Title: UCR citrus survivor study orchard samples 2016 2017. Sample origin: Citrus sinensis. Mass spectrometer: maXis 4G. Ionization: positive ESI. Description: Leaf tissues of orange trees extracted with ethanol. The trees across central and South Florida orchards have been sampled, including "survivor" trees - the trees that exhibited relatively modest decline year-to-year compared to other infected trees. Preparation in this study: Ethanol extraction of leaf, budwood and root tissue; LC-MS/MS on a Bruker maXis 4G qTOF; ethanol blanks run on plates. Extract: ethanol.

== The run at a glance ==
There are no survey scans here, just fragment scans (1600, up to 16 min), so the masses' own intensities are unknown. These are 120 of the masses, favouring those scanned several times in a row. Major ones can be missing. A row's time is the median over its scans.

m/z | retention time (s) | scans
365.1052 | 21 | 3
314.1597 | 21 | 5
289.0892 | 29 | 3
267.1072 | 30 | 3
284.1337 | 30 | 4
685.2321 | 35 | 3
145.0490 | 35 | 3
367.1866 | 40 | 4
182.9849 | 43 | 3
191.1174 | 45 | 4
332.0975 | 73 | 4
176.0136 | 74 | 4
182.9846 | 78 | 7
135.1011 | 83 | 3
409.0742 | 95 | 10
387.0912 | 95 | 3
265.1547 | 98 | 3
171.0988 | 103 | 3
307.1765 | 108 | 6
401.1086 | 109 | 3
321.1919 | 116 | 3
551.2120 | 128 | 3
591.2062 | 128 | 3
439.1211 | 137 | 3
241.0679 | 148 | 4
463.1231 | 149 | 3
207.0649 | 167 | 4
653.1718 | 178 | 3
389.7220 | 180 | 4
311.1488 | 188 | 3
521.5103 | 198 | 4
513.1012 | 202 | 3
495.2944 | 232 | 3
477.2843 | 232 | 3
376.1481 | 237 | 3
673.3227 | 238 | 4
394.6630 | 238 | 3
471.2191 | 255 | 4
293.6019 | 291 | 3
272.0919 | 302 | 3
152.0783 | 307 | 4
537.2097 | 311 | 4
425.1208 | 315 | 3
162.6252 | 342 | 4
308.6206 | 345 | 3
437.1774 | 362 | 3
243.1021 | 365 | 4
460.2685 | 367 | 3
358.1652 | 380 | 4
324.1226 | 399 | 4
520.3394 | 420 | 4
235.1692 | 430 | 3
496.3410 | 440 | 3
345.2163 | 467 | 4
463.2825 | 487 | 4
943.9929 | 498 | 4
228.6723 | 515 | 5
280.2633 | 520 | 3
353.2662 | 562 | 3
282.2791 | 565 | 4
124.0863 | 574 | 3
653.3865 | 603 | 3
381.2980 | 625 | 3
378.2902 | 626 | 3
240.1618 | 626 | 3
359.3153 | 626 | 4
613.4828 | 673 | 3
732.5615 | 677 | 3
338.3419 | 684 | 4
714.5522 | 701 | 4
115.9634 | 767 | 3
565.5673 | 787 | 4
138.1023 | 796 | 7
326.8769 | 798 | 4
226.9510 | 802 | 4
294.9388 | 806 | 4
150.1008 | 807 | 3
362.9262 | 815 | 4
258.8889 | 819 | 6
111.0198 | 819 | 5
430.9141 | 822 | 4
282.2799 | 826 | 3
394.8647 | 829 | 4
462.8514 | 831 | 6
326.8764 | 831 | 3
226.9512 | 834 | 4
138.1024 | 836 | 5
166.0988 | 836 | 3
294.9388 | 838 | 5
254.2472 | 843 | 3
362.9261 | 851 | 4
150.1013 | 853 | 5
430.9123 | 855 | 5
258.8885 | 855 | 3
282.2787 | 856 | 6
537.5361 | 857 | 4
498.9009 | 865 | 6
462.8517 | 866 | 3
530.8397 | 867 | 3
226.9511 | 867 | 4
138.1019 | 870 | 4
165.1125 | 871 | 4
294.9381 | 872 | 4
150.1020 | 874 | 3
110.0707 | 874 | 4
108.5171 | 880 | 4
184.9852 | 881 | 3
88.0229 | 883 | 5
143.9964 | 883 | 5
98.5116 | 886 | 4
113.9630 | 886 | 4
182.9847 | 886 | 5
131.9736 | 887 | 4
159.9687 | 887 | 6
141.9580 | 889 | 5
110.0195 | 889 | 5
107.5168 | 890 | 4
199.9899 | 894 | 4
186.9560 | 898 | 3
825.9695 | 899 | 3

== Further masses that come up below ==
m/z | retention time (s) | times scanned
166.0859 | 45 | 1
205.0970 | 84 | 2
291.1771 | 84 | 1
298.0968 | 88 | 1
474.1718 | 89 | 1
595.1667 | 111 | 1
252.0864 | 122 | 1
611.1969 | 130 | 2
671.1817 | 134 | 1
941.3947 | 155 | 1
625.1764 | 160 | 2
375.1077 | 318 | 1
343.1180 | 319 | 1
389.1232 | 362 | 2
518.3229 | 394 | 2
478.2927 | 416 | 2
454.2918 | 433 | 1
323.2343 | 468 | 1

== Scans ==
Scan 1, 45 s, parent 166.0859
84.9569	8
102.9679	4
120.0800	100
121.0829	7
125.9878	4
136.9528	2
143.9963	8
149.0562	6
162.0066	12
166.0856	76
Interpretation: Likely Phenylalanine, NC(Cc1ccccc1)C(=O)O (C9H11NO2, [M+H]+). A better scan would help confirm this.
Structure candidates for C9H11NO2 [M+H]+, most likely first: Phenylalanine, NC(Cc1ccccc1)C(=O)O 0.82 | none of these 0.18
Fragment ions: 120.0800: C8H10N+ phenylalanine immonium | 166.0856: C9H12NO2+ (precursor)

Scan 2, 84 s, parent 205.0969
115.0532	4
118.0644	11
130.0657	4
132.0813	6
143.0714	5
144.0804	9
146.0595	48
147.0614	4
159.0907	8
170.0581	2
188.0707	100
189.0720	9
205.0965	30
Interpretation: Putatively Tryptophan (C11H12N2O2, [M+H]+): c1(CC(N)C(=O)O)c[nH]c2ccccc12 Alternative with the same formula: O=C(O)CNCc1c[nH]c2ccccc12.
Fragment ions: 115.0532: C9H7+ | 118.0644: C8H8N+ | 130.0657: C9H8N+ | 132.0813: C9H10N+ | 144.0804: C10H10N+ | 146.0595: C9H8NO+ | 159.0907: C10H11N2+ | 188.0707: C11H10NO2+ | 205.0965: C11H13N2O2+ (precursor)

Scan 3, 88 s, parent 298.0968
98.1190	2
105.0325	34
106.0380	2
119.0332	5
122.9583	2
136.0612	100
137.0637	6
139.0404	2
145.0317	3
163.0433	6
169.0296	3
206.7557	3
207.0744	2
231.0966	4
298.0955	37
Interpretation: Likely 5'-methylthioadenosine, CSCC1OC(n2cnc3c(N)ncnc32)C(O)C1O (C11H15N5O3S, [M+H]+).
Structure candidates for C11H15N5O3S [M+H]+, most likely first: 5'-methylthioadenosine, CSCC1OC(n2cnc3c(N)ncnc32)C(O)C1O 0.77 | none of these 0.23
Fragment ions: 105.0325: C7H5O+ | 136.0612: C5H6N5+ protonated adenine | 163.0433: C6H11O3S+ (piece *C1OC(CSC)C(O)C1O) | 298.0955: C11H16N5O3S+ (precursor)

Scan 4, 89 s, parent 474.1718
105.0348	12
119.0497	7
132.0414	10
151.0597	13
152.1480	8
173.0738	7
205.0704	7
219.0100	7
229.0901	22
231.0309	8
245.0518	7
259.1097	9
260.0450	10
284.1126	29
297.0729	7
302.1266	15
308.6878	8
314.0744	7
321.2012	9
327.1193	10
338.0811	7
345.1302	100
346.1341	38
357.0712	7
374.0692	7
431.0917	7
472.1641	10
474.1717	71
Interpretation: Tentatively Folinic acid, Nc1nc(=O)c2c([nH]1)NCC(CNc1ccc(C(=O)NC(CCC(=O)O)C(=O)O)cc1)N2C=O (C20H23N7O7, [M+H]+). A better scan would help confirm this.
Structure candidates for C20H23N7O7 [M+H]+, most likely first: Folinic acid, Nc1nc(=O)c2c([nH]1)NCC(CNc1ccc(C(=O)NC(CCC(=O)O)C(=O)O)cc1)N2C=O 0.62 | CN1C(=O)c2nc(N)nc(=O)n2CC1CNc1ccc(C(=O)NC(CCC(=O)O)C(=O)O)cc1 0.04 | 10-Formyltetrahydrofolate, Nc1nc2c(c(=O)[nH]1)NC(CN(C=O)c1ccc(C(=O)NC(CCC(=O)O)C(=O)O)cc1)CN2 0.03 | none of these 0.31
Fragment ions: 119.0497: C8H7O+ | 151.0597: C5H11O5+ | 245.0518: C7H9N4O6+ | 338.0811: C11H12N7O6+ | 345.1302: C15H17N6O4+ | 374.0692: C15H12N5O7+ | 474.1717: C20H24N7O7+ (precursor)

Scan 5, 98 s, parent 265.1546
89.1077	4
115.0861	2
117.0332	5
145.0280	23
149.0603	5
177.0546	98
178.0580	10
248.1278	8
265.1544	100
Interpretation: Putatively Feruloylputrescine (C14H20N2O3, [M+H]+): COc1cc(C=CC(=O)NCCCCN)ccc1O.
Fragment ions: 89.1077: C4H13N2+ (piece *NCCCCN) | 115.0861: C5H11N2O+ (piece *C(=O)NCCCCN) | 117.0332: C8H5O+ | 145.0280: C9H5O2+ | 149.0603: C9H9O2+ (piece *C=Cc1ccc(O)c(OC)c1) | 177.0546: C10H9O3+ feruloyl acylium | 248.1278: C14H18NO3+ | 265.1544: C14H21N2O3+ (precursor)

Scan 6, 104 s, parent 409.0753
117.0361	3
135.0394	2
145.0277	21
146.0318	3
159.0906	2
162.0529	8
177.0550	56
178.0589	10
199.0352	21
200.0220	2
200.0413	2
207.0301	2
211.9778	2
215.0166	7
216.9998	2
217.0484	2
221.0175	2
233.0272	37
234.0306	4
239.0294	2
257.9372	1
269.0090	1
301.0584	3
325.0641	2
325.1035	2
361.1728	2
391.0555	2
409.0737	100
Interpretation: Likely O-Feruloylgalactaric acid, COc1cc(C=CC(=O)OC(C(=O)O)C(O)C(O)C(O)C(=O)O)ccc1O (C16H18O11, [M+Na]+). Class: Organooxygen compounds.
Structure candidates for C16H18O11 [M+Na]+, most likely first: O-Feruloylgalactaric acid, COc1cc(C=CC(=O)OC(C(=O)O)C(O)C(O)C(O)C(=O)O)ccc1O 0.84 | none of these 0.16
Fragment ions: 145.0277: C9H5O2+ | 177.0550: C10H9O3+ feruloyl acylium | 199.0352: C10H8NaO3+ | 409.0737: C16H18NaO11+ (precursor)

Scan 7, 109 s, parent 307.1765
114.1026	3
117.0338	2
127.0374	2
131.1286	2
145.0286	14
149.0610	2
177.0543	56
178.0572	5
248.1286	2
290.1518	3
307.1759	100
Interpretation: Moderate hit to Feruloyl agmatine, COc1cc(C=CC(=O)NCCCCN=C(N)N)ccc1O; C15H22N4O3 as [M+H]+. The formula is firmer than the structure.
Fragment ions: 114.1026: C5H12N3+ | 117.0338: C8H5O+ | 131.1286: C5H15N4+ | 145.0286: C9H5O2+ | 177.0543: C10H9O3+ | 248.1286: C14H18NO3+ | 290.1518: C15H20N3O3+ | 307.1759: C15H23N4O3+ (precursor)

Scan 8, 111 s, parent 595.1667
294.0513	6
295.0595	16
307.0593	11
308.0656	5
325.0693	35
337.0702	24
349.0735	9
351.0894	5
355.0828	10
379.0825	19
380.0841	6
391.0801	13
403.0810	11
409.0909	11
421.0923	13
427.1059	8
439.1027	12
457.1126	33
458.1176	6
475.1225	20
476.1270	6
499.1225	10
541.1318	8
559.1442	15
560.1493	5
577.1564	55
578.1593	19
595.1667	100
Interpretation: [M+H]+ of Vicenin 2 (C27H30O15); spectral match. O1C(CO)C(O)C(O)C(O)C1c1c(O)c(C2OC(CO)C(O)C(O)C2O)c(O)c2c(=O)cc(-c3ccc(O)cc3)oc12.
Fragment ions: 295.0595: C17H11O5+ | 307.0593: C18H11O5+ | 325.0693: C18H13O6+ | 337.0702: C19H13O6+ | 349.0735: C13H17O11+ | 351.0894: C13H19O11+ | 355.0828: C19H15O7+ | 427.1059: C15H23O14+ | 457.1126: C23H21O10+ | 475.1225: C23H23O11+ | 499.1225: C25H23O11+ | 541.1318: C27H25O12+ | 559.1442: C27H27O13+ | 577.1564: C27H29O14+ | 595.1667: C27H31O15+ (precursor)

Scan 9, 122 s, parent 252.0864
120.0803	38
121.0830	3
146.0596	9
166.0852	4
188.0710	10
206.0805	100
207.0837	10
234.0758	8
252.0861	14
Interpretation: Likely n-carboxyacetyl-d-phenylalanine, O=C(O)CC(=O)NC(Cc1ccccc1)C(=O)O (C12H13NO5, [M+H]+).
Structure candidates for C12H13NO5 [M+H]+, most likely first: n-carboxyacetyl-d-phenylalanine, O=C(O)CC(=O)NC(Cc1ccccc1)C(=O)O 0.74 | none of these 0.26
Fragment ions: 120.0803: C8H10N+ phenylalanine immonium | 146.0596: C9H8NO+ | 188.0710: C11H10NO2+ | 206.0805: C11H12NO3+ | 234.0758: C12H12NO4+ | 252.0861: C12H14NO5+ (precursor)

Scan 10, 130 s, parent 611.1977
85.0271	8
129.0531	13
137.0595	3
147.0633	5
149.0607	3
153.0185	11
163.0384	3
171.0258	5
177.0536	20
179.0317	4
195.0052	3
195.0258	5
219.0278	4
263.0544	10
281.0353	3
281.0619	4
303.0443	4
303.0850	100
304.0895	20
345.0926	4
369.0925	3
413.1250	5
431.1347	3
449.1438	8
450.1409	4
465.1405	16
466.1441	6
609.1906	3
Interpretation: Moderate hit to Neohesperidin, COc1ccc(C2CC(=O)c3c(O)cc(OC4OC(CO)C(O)C(O)C4OC4OC(C)C(O)C(O)C4O)cc3O2)cc1O; C28H34O15 as [M+H]+. The formula is firmer than the structure. Alternative with the same formula: 7-[(2-O-alpha-L-Rhamnopyranosyl-beta-D-glucopyranosyl)oxy]-4',5-dihydroxy-3'-methoxyflavanone (COc1cc(C2CC(=O)c3c(O)cc(OC4OC(CO)C(O)C(O)C4OC4OC(C)C(O)C(O)C4O)cc3O2)ccc1O).
Fragment ions: 85.0271: C4H5O2+ | 129.0531: C6H9O3+ | 137.0595: C8H9O2+ | 153.0185: C7H5O4+ | 163.0384: C9H7O3+ | 177.0536: C10H9O3+ | 219.0278: C11H7O5+ | 263.0544: C13H11O6+ | 303.0850: C16H15O6+ | 431.1347: C22H23O9+ | 465.1405: C22H25O11+

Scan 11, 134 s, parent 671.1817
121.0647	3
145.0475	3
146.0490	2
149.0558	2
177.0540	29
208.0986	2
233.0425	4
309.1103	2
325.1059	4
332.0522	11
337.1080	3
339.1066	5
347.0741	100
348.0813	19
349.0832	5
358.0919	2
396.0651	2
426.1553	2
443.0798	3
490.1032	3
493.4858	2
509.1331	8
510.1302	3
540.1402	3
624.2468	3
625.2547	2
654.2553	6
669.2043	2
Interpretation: [M+H]+ of C29H34O18; a weak lead is COc1cc(-c2oc3cc(OC4OC(CO)C(O)C(O)C4O)c(OC)c(O)c3c(=O)c2OC2OC(CO)C(O)C(O)C2O)ccc1O or something close to it. Class: Flavonoids.
Fragment ions: 177.0540: C10H9O3+ | 339.1066: C16H19O8+ | 347.0741: C17H15O8+

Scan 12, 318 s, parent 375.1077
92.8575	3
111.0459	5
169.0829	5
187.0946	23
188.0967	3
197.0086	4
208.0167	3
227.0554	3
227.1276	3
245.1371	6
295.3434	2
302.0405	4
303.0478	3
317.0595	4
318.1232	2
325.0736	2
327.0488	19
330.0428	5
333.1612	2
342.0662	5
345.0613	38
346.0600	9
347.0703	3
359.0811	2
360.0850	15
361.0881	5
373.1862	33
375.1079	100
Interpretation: [M+H]+ of C19H18O8; a weak lead is Gardenin D, COc1ccc(-c2cc(=O)c3c(O)c(OC)c(OC)c(OC)c3o2)cc1O or something close to it.

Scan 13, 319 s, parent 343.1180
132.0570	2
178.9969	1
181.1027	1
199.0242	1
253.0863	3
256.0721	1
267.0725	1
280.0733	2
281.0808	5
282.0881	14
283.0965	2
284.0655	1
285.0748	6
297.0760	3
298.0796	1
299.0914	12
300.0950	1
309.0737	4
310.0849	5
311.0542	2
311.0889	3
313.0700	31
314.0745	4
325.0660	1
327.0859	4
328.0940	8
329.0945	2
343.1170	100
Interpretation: Scutellarein tetramethyl ether, COc1ccc(-c2cc(=O)c3c(OC)c(OC)c(OC)cc3o2)cc1 or a close isomer (C19H18O6, [M+H]+).
Structure candidates for C19H18O6 [M+H]+, most likely first: Scutellarein tetramethyl ether, COc1ccc(-c2cc(=O)c3c(OC)c(OC)c(OC)cc3o2)cc1 0.40 | 2-(4-hydroxy-3-methylphenyl)-5,6,7-trimethoxychromen-4-one, COc1cc2oc(-c3ccc(O)c(C)c3)cc(=O)c2c(OC)c1OC 0.03 | none of these 0.57
Fragment ions: 253.0863: C16H13O3+ | 281.0808: C17H13O4+ | 283.0965: C17H15O4+ | 285.0748: C16H13O5+ | 297.0760: C17H13O5+ | 299.0914: C17H15O5+ | 309.0737: C18H13O5+ | 311.0889: C18H15O5+ | 313.0700: C17H13O6+ | 327.0859: C18H15O6+ | 343.1170: C19H19O6+ (precursor)

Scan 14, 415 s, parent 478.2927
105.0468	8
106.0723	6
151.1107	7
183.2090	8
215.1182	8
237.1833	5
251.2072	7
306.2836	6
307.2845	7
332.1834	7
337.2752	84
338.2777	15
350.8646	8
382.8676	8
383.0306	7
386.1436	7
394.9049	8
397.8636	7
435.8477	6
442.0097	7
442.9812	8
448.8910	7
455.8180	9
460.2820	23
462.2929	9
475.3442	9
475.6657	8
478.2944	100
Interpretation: LPE 18:2, C23H44NO7P, [M+H]+; lysophosphatidylethanolamine by its class-specific fragments.
Fragment ions: 151.1107: C10H15O+ | 183.2090: C13H27+ | 237.1833: C15H25O2+ | 332.1834: C12H31NO7P+ | 337.2752: C21H37O3+ | 460.2820: C23H43NO6P+ | 478.2944: C23H45NO7P+ (precursor)

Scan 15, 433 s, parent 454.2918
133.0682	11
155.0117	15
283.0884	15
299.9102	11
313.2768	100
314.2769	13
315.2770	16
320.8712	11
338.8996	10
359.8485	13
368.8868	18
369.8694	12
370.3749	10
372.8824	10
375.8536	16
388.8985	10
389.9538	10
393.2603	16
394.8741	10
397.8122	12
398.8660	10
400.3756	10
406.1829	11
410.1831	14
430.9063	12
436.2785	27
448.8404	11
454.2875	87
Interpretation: Level 3: LPE 16:0 | C21H44NO7P | [M+H]+.
Fragment ions: 436.2785: C21H43NO6P+ | 454.2875: C21H45NO7P+ (precursor)

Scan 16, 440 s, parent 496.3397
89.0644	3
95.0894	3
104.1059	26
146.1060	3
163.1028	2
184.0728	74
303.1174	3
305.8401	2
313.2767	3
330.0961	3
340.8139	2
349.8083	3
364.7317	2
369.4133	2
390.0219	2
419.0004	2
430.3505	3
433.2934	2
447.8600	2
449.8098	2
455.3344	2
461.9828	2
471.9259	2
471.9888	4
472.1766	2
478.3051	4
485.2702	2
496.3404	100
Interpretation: [M+H]+ of LPC 16:0, C24H50NO7P (rule-based lipid annotation).
Fragment ions: 104.1059: C5H14NO+ | 184.0728: C5H15NO4P+ | 496.3404: C24H51NO7P+ (precursor)

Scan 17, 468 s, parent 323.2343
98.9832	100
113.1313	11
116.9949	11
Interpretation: Tentatively Bis(2-ethylhexyl) phosphate, CCCCC(CC)COP(=O)(O)OCC(CC)CCCC (C16H35O4P, [M+H]+).
Structure candidates for C16H35O4P [M+H]+, most likely first: Bis(2-ethylhexyl) phosphate, CCCCC(CC)COP(=O)(O)OCC(CC)CCCC 0.62 | none of these 0.38
Fragment ions: 98.9832: H4O4P+ | 113.1313: C8H17+

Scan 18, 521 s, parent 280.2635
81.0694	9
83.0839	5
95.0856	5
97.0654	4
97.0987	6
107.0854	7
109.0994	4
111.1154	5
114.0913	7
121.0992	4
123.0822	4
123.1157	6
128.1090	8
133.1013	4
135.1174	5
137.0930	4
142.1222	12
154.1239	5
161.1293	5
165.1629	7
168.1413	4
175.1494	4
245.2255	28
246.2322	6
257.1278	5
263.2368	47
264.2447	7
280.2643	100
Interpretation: Tentatively the lipid FA 18:2 amide (C18H33NO, [M+H]+).
Fragment ions: 81.0694: C6H9+ | 95.0856: C7H11+ | 97.0654: C6H9O+ | 107.0854: C8H11+ | 111.1154: C8H15+ | 114.0913: C6H12NO+ | 123.1157: C9H15+ | 133.1013: C10H13+ | 135.1174: C10H15+ | 142.1222: C8H16NO+ | 165.1629: C12H21+ | 245.2255: C18H29+ | 263.2368: C18H31O+ | 280.2643: C18H34NO+ (precursor)

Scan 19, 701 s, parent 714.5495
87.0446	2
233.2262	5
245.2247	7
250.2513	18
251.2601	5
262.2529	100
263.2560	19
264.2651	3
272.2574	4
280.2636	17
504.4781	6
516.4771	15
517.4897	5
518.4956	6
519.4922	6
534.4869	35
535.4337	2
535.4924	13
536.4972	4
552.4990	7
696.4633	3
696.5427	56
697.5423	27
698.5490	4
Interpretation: Tentatively the lipid HexCer 34:2;O3 (C40H75NO9, [M+H]+).
Fragment ions: 233.2262: C17H29+ | 245.2247: C18H29+ | 250.2513: C17H32N+ | 262.2529: C18H32N+ | 280.2636: C18H34NO+ | 504.4781: C33H62NO2+ | 516.4771: C34H62NO2+ | 518.4956: C34H64NO2+ | 519.4922: C38H63+ | 534.4869: C34H64NO3+ | 552.4990: C34H66NO4+ | 696.5427: C40H74NO8+

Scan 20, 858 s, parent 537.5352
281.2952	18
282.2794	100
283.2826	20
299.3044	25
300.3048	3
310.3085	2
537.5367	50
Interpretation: [M+H]+ of C34H68N2O2; a weak lead is N-[2-(hexadecanoylamino)ethyl]hexadecanamide, CCCCCCCCCCCCCCCC(=O)NCCNC(=O)CCCCCCCCCCCCCCC or something close to it.
Fragment ions: 281.2952: C18H37N2+ | 282.2794: C18H36NO+ | 299.3044: C18H39N2O+ | 537.5367: C34H69N2O2+ (precursor)

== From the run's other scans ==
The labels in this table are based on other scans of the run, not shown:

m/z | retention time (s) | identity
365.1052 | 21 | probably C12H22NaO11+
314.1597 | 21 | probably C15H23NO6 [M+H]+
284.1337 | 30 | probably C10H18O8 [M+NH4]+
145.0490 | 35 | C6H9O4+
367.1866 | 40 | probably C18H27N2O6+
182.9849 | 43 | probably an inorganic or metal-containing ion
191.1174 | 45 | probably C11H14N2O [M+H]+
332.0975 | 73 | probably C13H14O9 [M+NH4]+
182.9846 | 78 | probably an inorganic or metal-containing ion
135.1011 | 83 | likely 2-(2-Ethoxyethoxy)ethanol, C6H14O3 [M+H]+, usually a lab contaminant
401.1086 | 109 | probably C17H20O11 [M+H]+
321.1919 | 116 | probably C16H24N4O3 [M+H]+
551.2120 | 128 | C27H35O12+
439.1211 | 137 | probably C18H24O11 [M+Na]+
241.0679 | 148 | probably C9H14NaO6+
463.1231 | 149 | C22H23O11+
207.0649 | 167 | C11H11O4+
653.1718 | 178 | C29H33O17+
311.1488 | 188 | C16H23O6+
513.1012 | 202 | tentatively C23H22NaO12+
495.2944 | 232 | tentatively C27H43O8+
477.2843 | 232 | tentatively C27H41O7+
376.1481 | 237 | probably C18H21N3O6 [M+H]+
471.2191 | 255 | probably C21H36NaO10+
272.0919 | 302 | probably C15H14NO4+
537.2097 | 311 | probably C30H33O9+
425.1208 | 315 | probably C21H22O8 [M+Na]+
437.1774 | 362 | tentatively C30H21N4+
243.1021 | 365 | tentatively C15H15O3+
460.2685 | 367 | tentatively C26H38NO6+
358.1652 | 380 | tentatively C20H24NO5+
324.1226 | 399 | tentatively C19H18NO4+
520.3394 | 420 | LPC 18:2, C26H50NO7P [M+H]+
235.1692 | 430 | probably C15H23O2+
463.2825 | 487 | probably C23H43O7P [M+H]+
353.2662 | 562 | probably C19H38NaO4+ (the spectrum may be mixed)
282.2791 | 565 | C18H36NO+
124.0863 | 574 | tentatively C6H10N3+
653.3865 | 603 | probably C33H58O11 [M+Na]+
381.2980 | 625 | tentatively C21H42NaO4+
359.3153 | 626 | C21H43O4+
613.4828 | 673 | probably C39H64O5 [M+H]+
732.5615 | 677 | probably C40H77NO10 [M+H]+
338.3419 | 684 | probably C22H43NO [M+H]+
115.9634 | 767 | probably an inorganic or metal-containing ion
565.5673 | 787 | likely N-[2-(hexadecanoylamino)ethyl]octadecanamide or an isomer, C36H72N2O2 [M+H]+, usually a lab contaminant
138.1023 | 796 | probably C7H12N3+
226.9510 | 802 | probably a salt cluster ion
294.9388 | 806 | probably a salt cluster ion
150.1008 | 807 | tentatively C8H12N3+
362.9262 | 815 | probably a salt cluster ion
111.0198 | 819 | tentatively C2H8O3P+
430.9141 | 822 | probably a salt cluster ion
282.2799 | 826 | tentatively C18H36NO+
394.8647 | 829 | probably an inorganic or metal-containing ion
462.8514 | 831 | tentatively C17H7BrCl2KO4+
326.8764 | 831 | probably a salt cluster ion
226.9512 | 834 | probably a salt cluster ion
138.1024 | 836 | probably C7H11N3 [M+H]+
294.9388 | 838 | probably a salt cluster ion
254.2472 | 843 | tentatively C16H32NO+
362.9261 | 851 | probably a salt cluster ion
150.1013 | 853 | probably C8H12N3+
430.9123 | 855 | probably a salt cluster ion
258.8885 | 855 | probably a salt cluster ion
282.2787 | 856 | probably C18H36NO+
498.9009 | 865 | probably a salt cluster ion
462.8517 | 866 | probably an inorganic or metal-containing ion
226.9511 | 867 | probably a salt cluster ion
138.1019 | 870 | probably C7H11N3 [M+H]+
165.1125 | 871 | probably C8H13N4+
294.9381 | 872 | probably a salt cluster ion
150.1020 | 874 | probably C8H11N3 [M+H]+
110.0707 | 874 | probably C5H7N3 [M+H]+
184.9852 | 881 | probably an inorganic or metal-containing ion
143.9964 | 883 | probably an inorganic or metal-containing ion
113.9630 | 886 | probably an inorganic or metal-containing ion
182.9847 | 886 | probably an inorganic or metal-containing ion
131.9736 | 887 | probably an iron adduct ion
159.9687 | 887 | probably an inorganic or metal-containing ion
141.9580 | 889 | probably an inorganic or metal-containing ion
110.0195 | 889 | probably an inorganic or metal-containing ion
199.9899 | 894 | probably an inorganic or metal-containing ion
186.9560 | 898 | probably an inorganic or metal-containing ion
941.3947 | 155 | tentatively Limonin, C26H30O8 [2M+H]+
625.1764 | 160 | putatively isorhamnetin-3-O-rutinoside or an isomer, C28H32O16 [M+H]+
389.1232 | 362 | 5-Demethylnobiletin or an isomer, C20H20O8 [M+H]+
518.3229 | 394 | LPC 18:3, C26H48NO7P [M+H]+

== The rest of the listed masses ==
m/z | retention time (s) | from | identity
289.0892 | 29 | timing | probably [M+Na]+ of the molecule that gives 284.1337 (C10H18O8)
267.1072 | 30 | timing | probably [M+H]+ of the molecule that gives 284.1337 (C10H18O8)
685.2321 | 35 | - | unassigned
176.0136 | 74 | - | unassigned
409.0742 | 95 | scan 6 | likely O-Feruloylgalactaric acid, C16H18O11 [M+Na]+
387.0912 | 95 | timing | probably [M+H]+ of the molecule that gives 409.0742 (likely O-Feruloylgalactaric acid)
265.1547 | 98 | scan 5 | putatively Feruloylputrescine, C14H20N2O3 [M+H]+
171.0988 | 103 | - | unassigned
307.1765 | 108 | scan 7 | tentatively Feruloyl agmatine or an isomer, C15H22N4O3 [M+H]+
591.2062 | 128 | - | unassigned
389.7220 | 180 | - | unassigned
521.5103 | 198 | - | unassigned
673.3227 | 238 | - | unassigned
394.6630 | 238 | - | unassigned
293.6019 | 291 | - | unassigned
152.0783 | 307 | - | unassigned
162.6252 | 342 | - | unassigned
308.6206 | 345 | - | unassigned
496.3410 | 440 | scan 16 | LPC 16:0, C24H50NO7P [M+H]+
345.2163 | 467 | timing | probably [M+Na]+ of the molecule that gives 323.2343 (tentatively Bis(2-ethylhexyl) phosphate), usually a lab contaminant
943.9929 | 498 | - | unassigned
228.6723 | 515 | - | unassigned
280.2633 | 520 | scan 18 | tentatively FA 18:2 amide, C18H33NO [M+H]+
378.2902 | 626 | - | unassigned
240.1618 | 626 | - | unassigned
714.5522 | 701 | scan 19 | tentatively HexCer 34:2;O3, C40H75NO9 [M+H]+
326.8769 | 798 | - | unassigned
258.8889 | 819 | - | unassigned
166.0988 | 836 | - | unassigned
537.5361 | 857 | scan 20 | tentatively N-[2-(hexadecanoylamino)ethyl]hexadecanamide or an isomer, C34H68N2O2 [M+H]+, usually a lab contaminant
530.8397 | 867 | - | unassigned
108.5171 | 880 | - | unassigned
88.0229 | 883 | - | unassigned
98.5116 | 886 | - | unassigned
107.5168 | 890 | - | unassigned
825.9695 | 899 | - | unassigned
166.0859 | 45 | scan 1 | likely Phenylalanine, C9H11NO2 [M+H]+
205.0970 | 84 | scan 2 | putatively Tryptophan or an isomer, C11H12N2O2 [M+H]+
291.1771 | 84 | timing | probably [2M+Na]+ of the molecule that gives 135.1011 (likely 2-(2-Ethoxyethoxy)ethanol), usually a lab contaminant
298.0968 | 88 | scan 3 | likely 5'-methylthioadenosine, C11H15N5O3S [M+H]+
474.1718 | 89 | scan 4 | tentatively Folinic acid, C20H23N7O7 [M+H]+
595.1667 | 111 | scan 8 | putatively Vicenin 2, C27H30O15 [M+H]+
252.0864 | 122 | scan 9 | likely n-carboxyacetyl-d-phenylalanine, C12H13NO5 [M+H]+
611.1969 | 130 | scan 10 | tentatively Neohesperidin or an isomer, C28H34O15 [M+H]+
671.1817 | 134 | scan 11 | tentatively COc1cc(-c2oc3cc(OC4OC(CO)C(O)C(O)C4O)c(OC)c(O)c3c(=O)c2OC2OC(CO)C(O)C(O)C2O)ccc1O or an isomer, C29H34O18 [M+H]+
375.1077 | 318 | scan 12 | tentatively Gardenin D or an isomer, C19H18O8 [M+H]+
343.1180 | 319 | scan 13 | Scutellarein tetramethyl ether or an isomer, C19H18O6 [M+H]+
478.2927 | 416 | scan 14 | LPE 18:2, C23H44NO7P [M+H]+
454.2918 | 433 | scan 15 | LPE 16:0, C21H44NO7P [M+H]+
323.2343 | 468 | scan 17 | tentatively Bis(2-ethylhexyl) phosphate, C16H35O4P [M+H]+, usually a lab contaminant

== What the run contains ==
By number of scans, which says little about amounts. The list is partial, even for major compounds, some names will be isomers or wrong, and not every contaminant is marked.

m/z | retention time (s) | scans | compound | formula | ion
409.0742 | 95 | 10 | likely O-Feruloylgalactaric acid | C16H18O11 | [M+Na]+
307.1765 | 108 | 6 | tentatively Feruloyl agmatine or an isomer | C15H22N4O3 | [M+H]+
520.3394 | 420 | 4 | LPC 18:2 | C26H50NO7P | [M+H]+
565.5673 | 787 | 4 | likely N-[2-(hexadecanoylamino)ethyl]octadecanamide or an isomer, usually a lab contaminant | C36H72N2O2 | [M+H]+
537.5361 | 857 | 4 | tentatively N-[2-(hexadecanoylamino)ethyl]hexadecanamide or an isomer, usually a lab contaminant | C34H68N2O2 | [M+H]+
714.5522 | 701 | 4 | tentatively HexCer 34:2;O3 | C40H75NO9 | [M+H]+
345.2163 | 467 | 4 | tentatively Bis(2-ethylhexyl) phosphate, usually a lab contaminant | C16H35O4P | probably [M+Na]+
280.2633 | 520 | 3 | tentatively FA 18:2 amide | C18H33NO | [M+H]+
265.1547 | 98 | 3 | putatively Feruloylputrescine | C14H20N2O3 | [M+H]+
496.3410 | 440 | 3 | LPC 16:0 | C24H50NO7P | [M+H]+
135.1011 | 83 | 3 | likely 2-(2-Ethoxyethoxy)ethanol, usually a lab contaminant | C6H14O3 | [M+H]+
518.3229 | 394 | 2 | LPC 18:3 | C26H48NO7P | [M+H]+
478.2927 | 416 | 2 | LPE 18:2 | C23H44NO7P | [M+H]+
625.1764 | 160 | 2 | putatively isorhamnetin-3-O-rutinoside or an isomer | C28H32O16 | [M+H]+
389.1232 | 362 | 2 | 5-Demethylnobiletin or an isomer | C20H20O8 | [M+H]+
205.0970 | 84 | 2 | putatively Tryptophan or an isomer | C11H12N2O2 | [M+H]+
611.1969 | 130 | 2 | tentatively Neohesperidin or an isomer | C28H34O15 | [M+H]+
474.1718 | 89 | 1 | tentatively Folinic acid | C20H23N7O7 | [M+H]+
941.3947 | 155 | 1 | tentatively Limonin | C26H30O8 | [2M+H]+
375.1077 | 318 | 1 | tentatively Gardenin D or an isomer | C19H18O8 | [M+H]+
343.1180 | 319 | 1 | Scutellarein tetramethyl ether or an isomer | C19H18O6 | [M+H]+
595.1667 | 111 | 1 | putatively Vicenin 2 | C27H30O15 | [M+H]+
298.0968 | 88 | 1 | likely 5'-methylthioadenosine | C11H15N5O3S | [M+H]+
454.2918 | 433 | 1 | LPE 16:0 | C21H44NO7P | [M+H]+
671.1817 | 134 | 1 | tentatively COc1cc(-c2oc3cc(OC4OC(CO)C(O)C(O)C4O)c(OC)c(O)c3c(=O)c2OC2OC(CO)C(O)C(O)C2O)ccc1O or an isomer | C29H34O18 | [M+H]+
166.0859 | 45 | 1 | likely Phenylalanine | C9H11NO2 | [M+H]+
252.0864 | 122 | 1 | likely n-carboxyacetyl-d-phenylalanine | C12H13NO5 | [M+H]+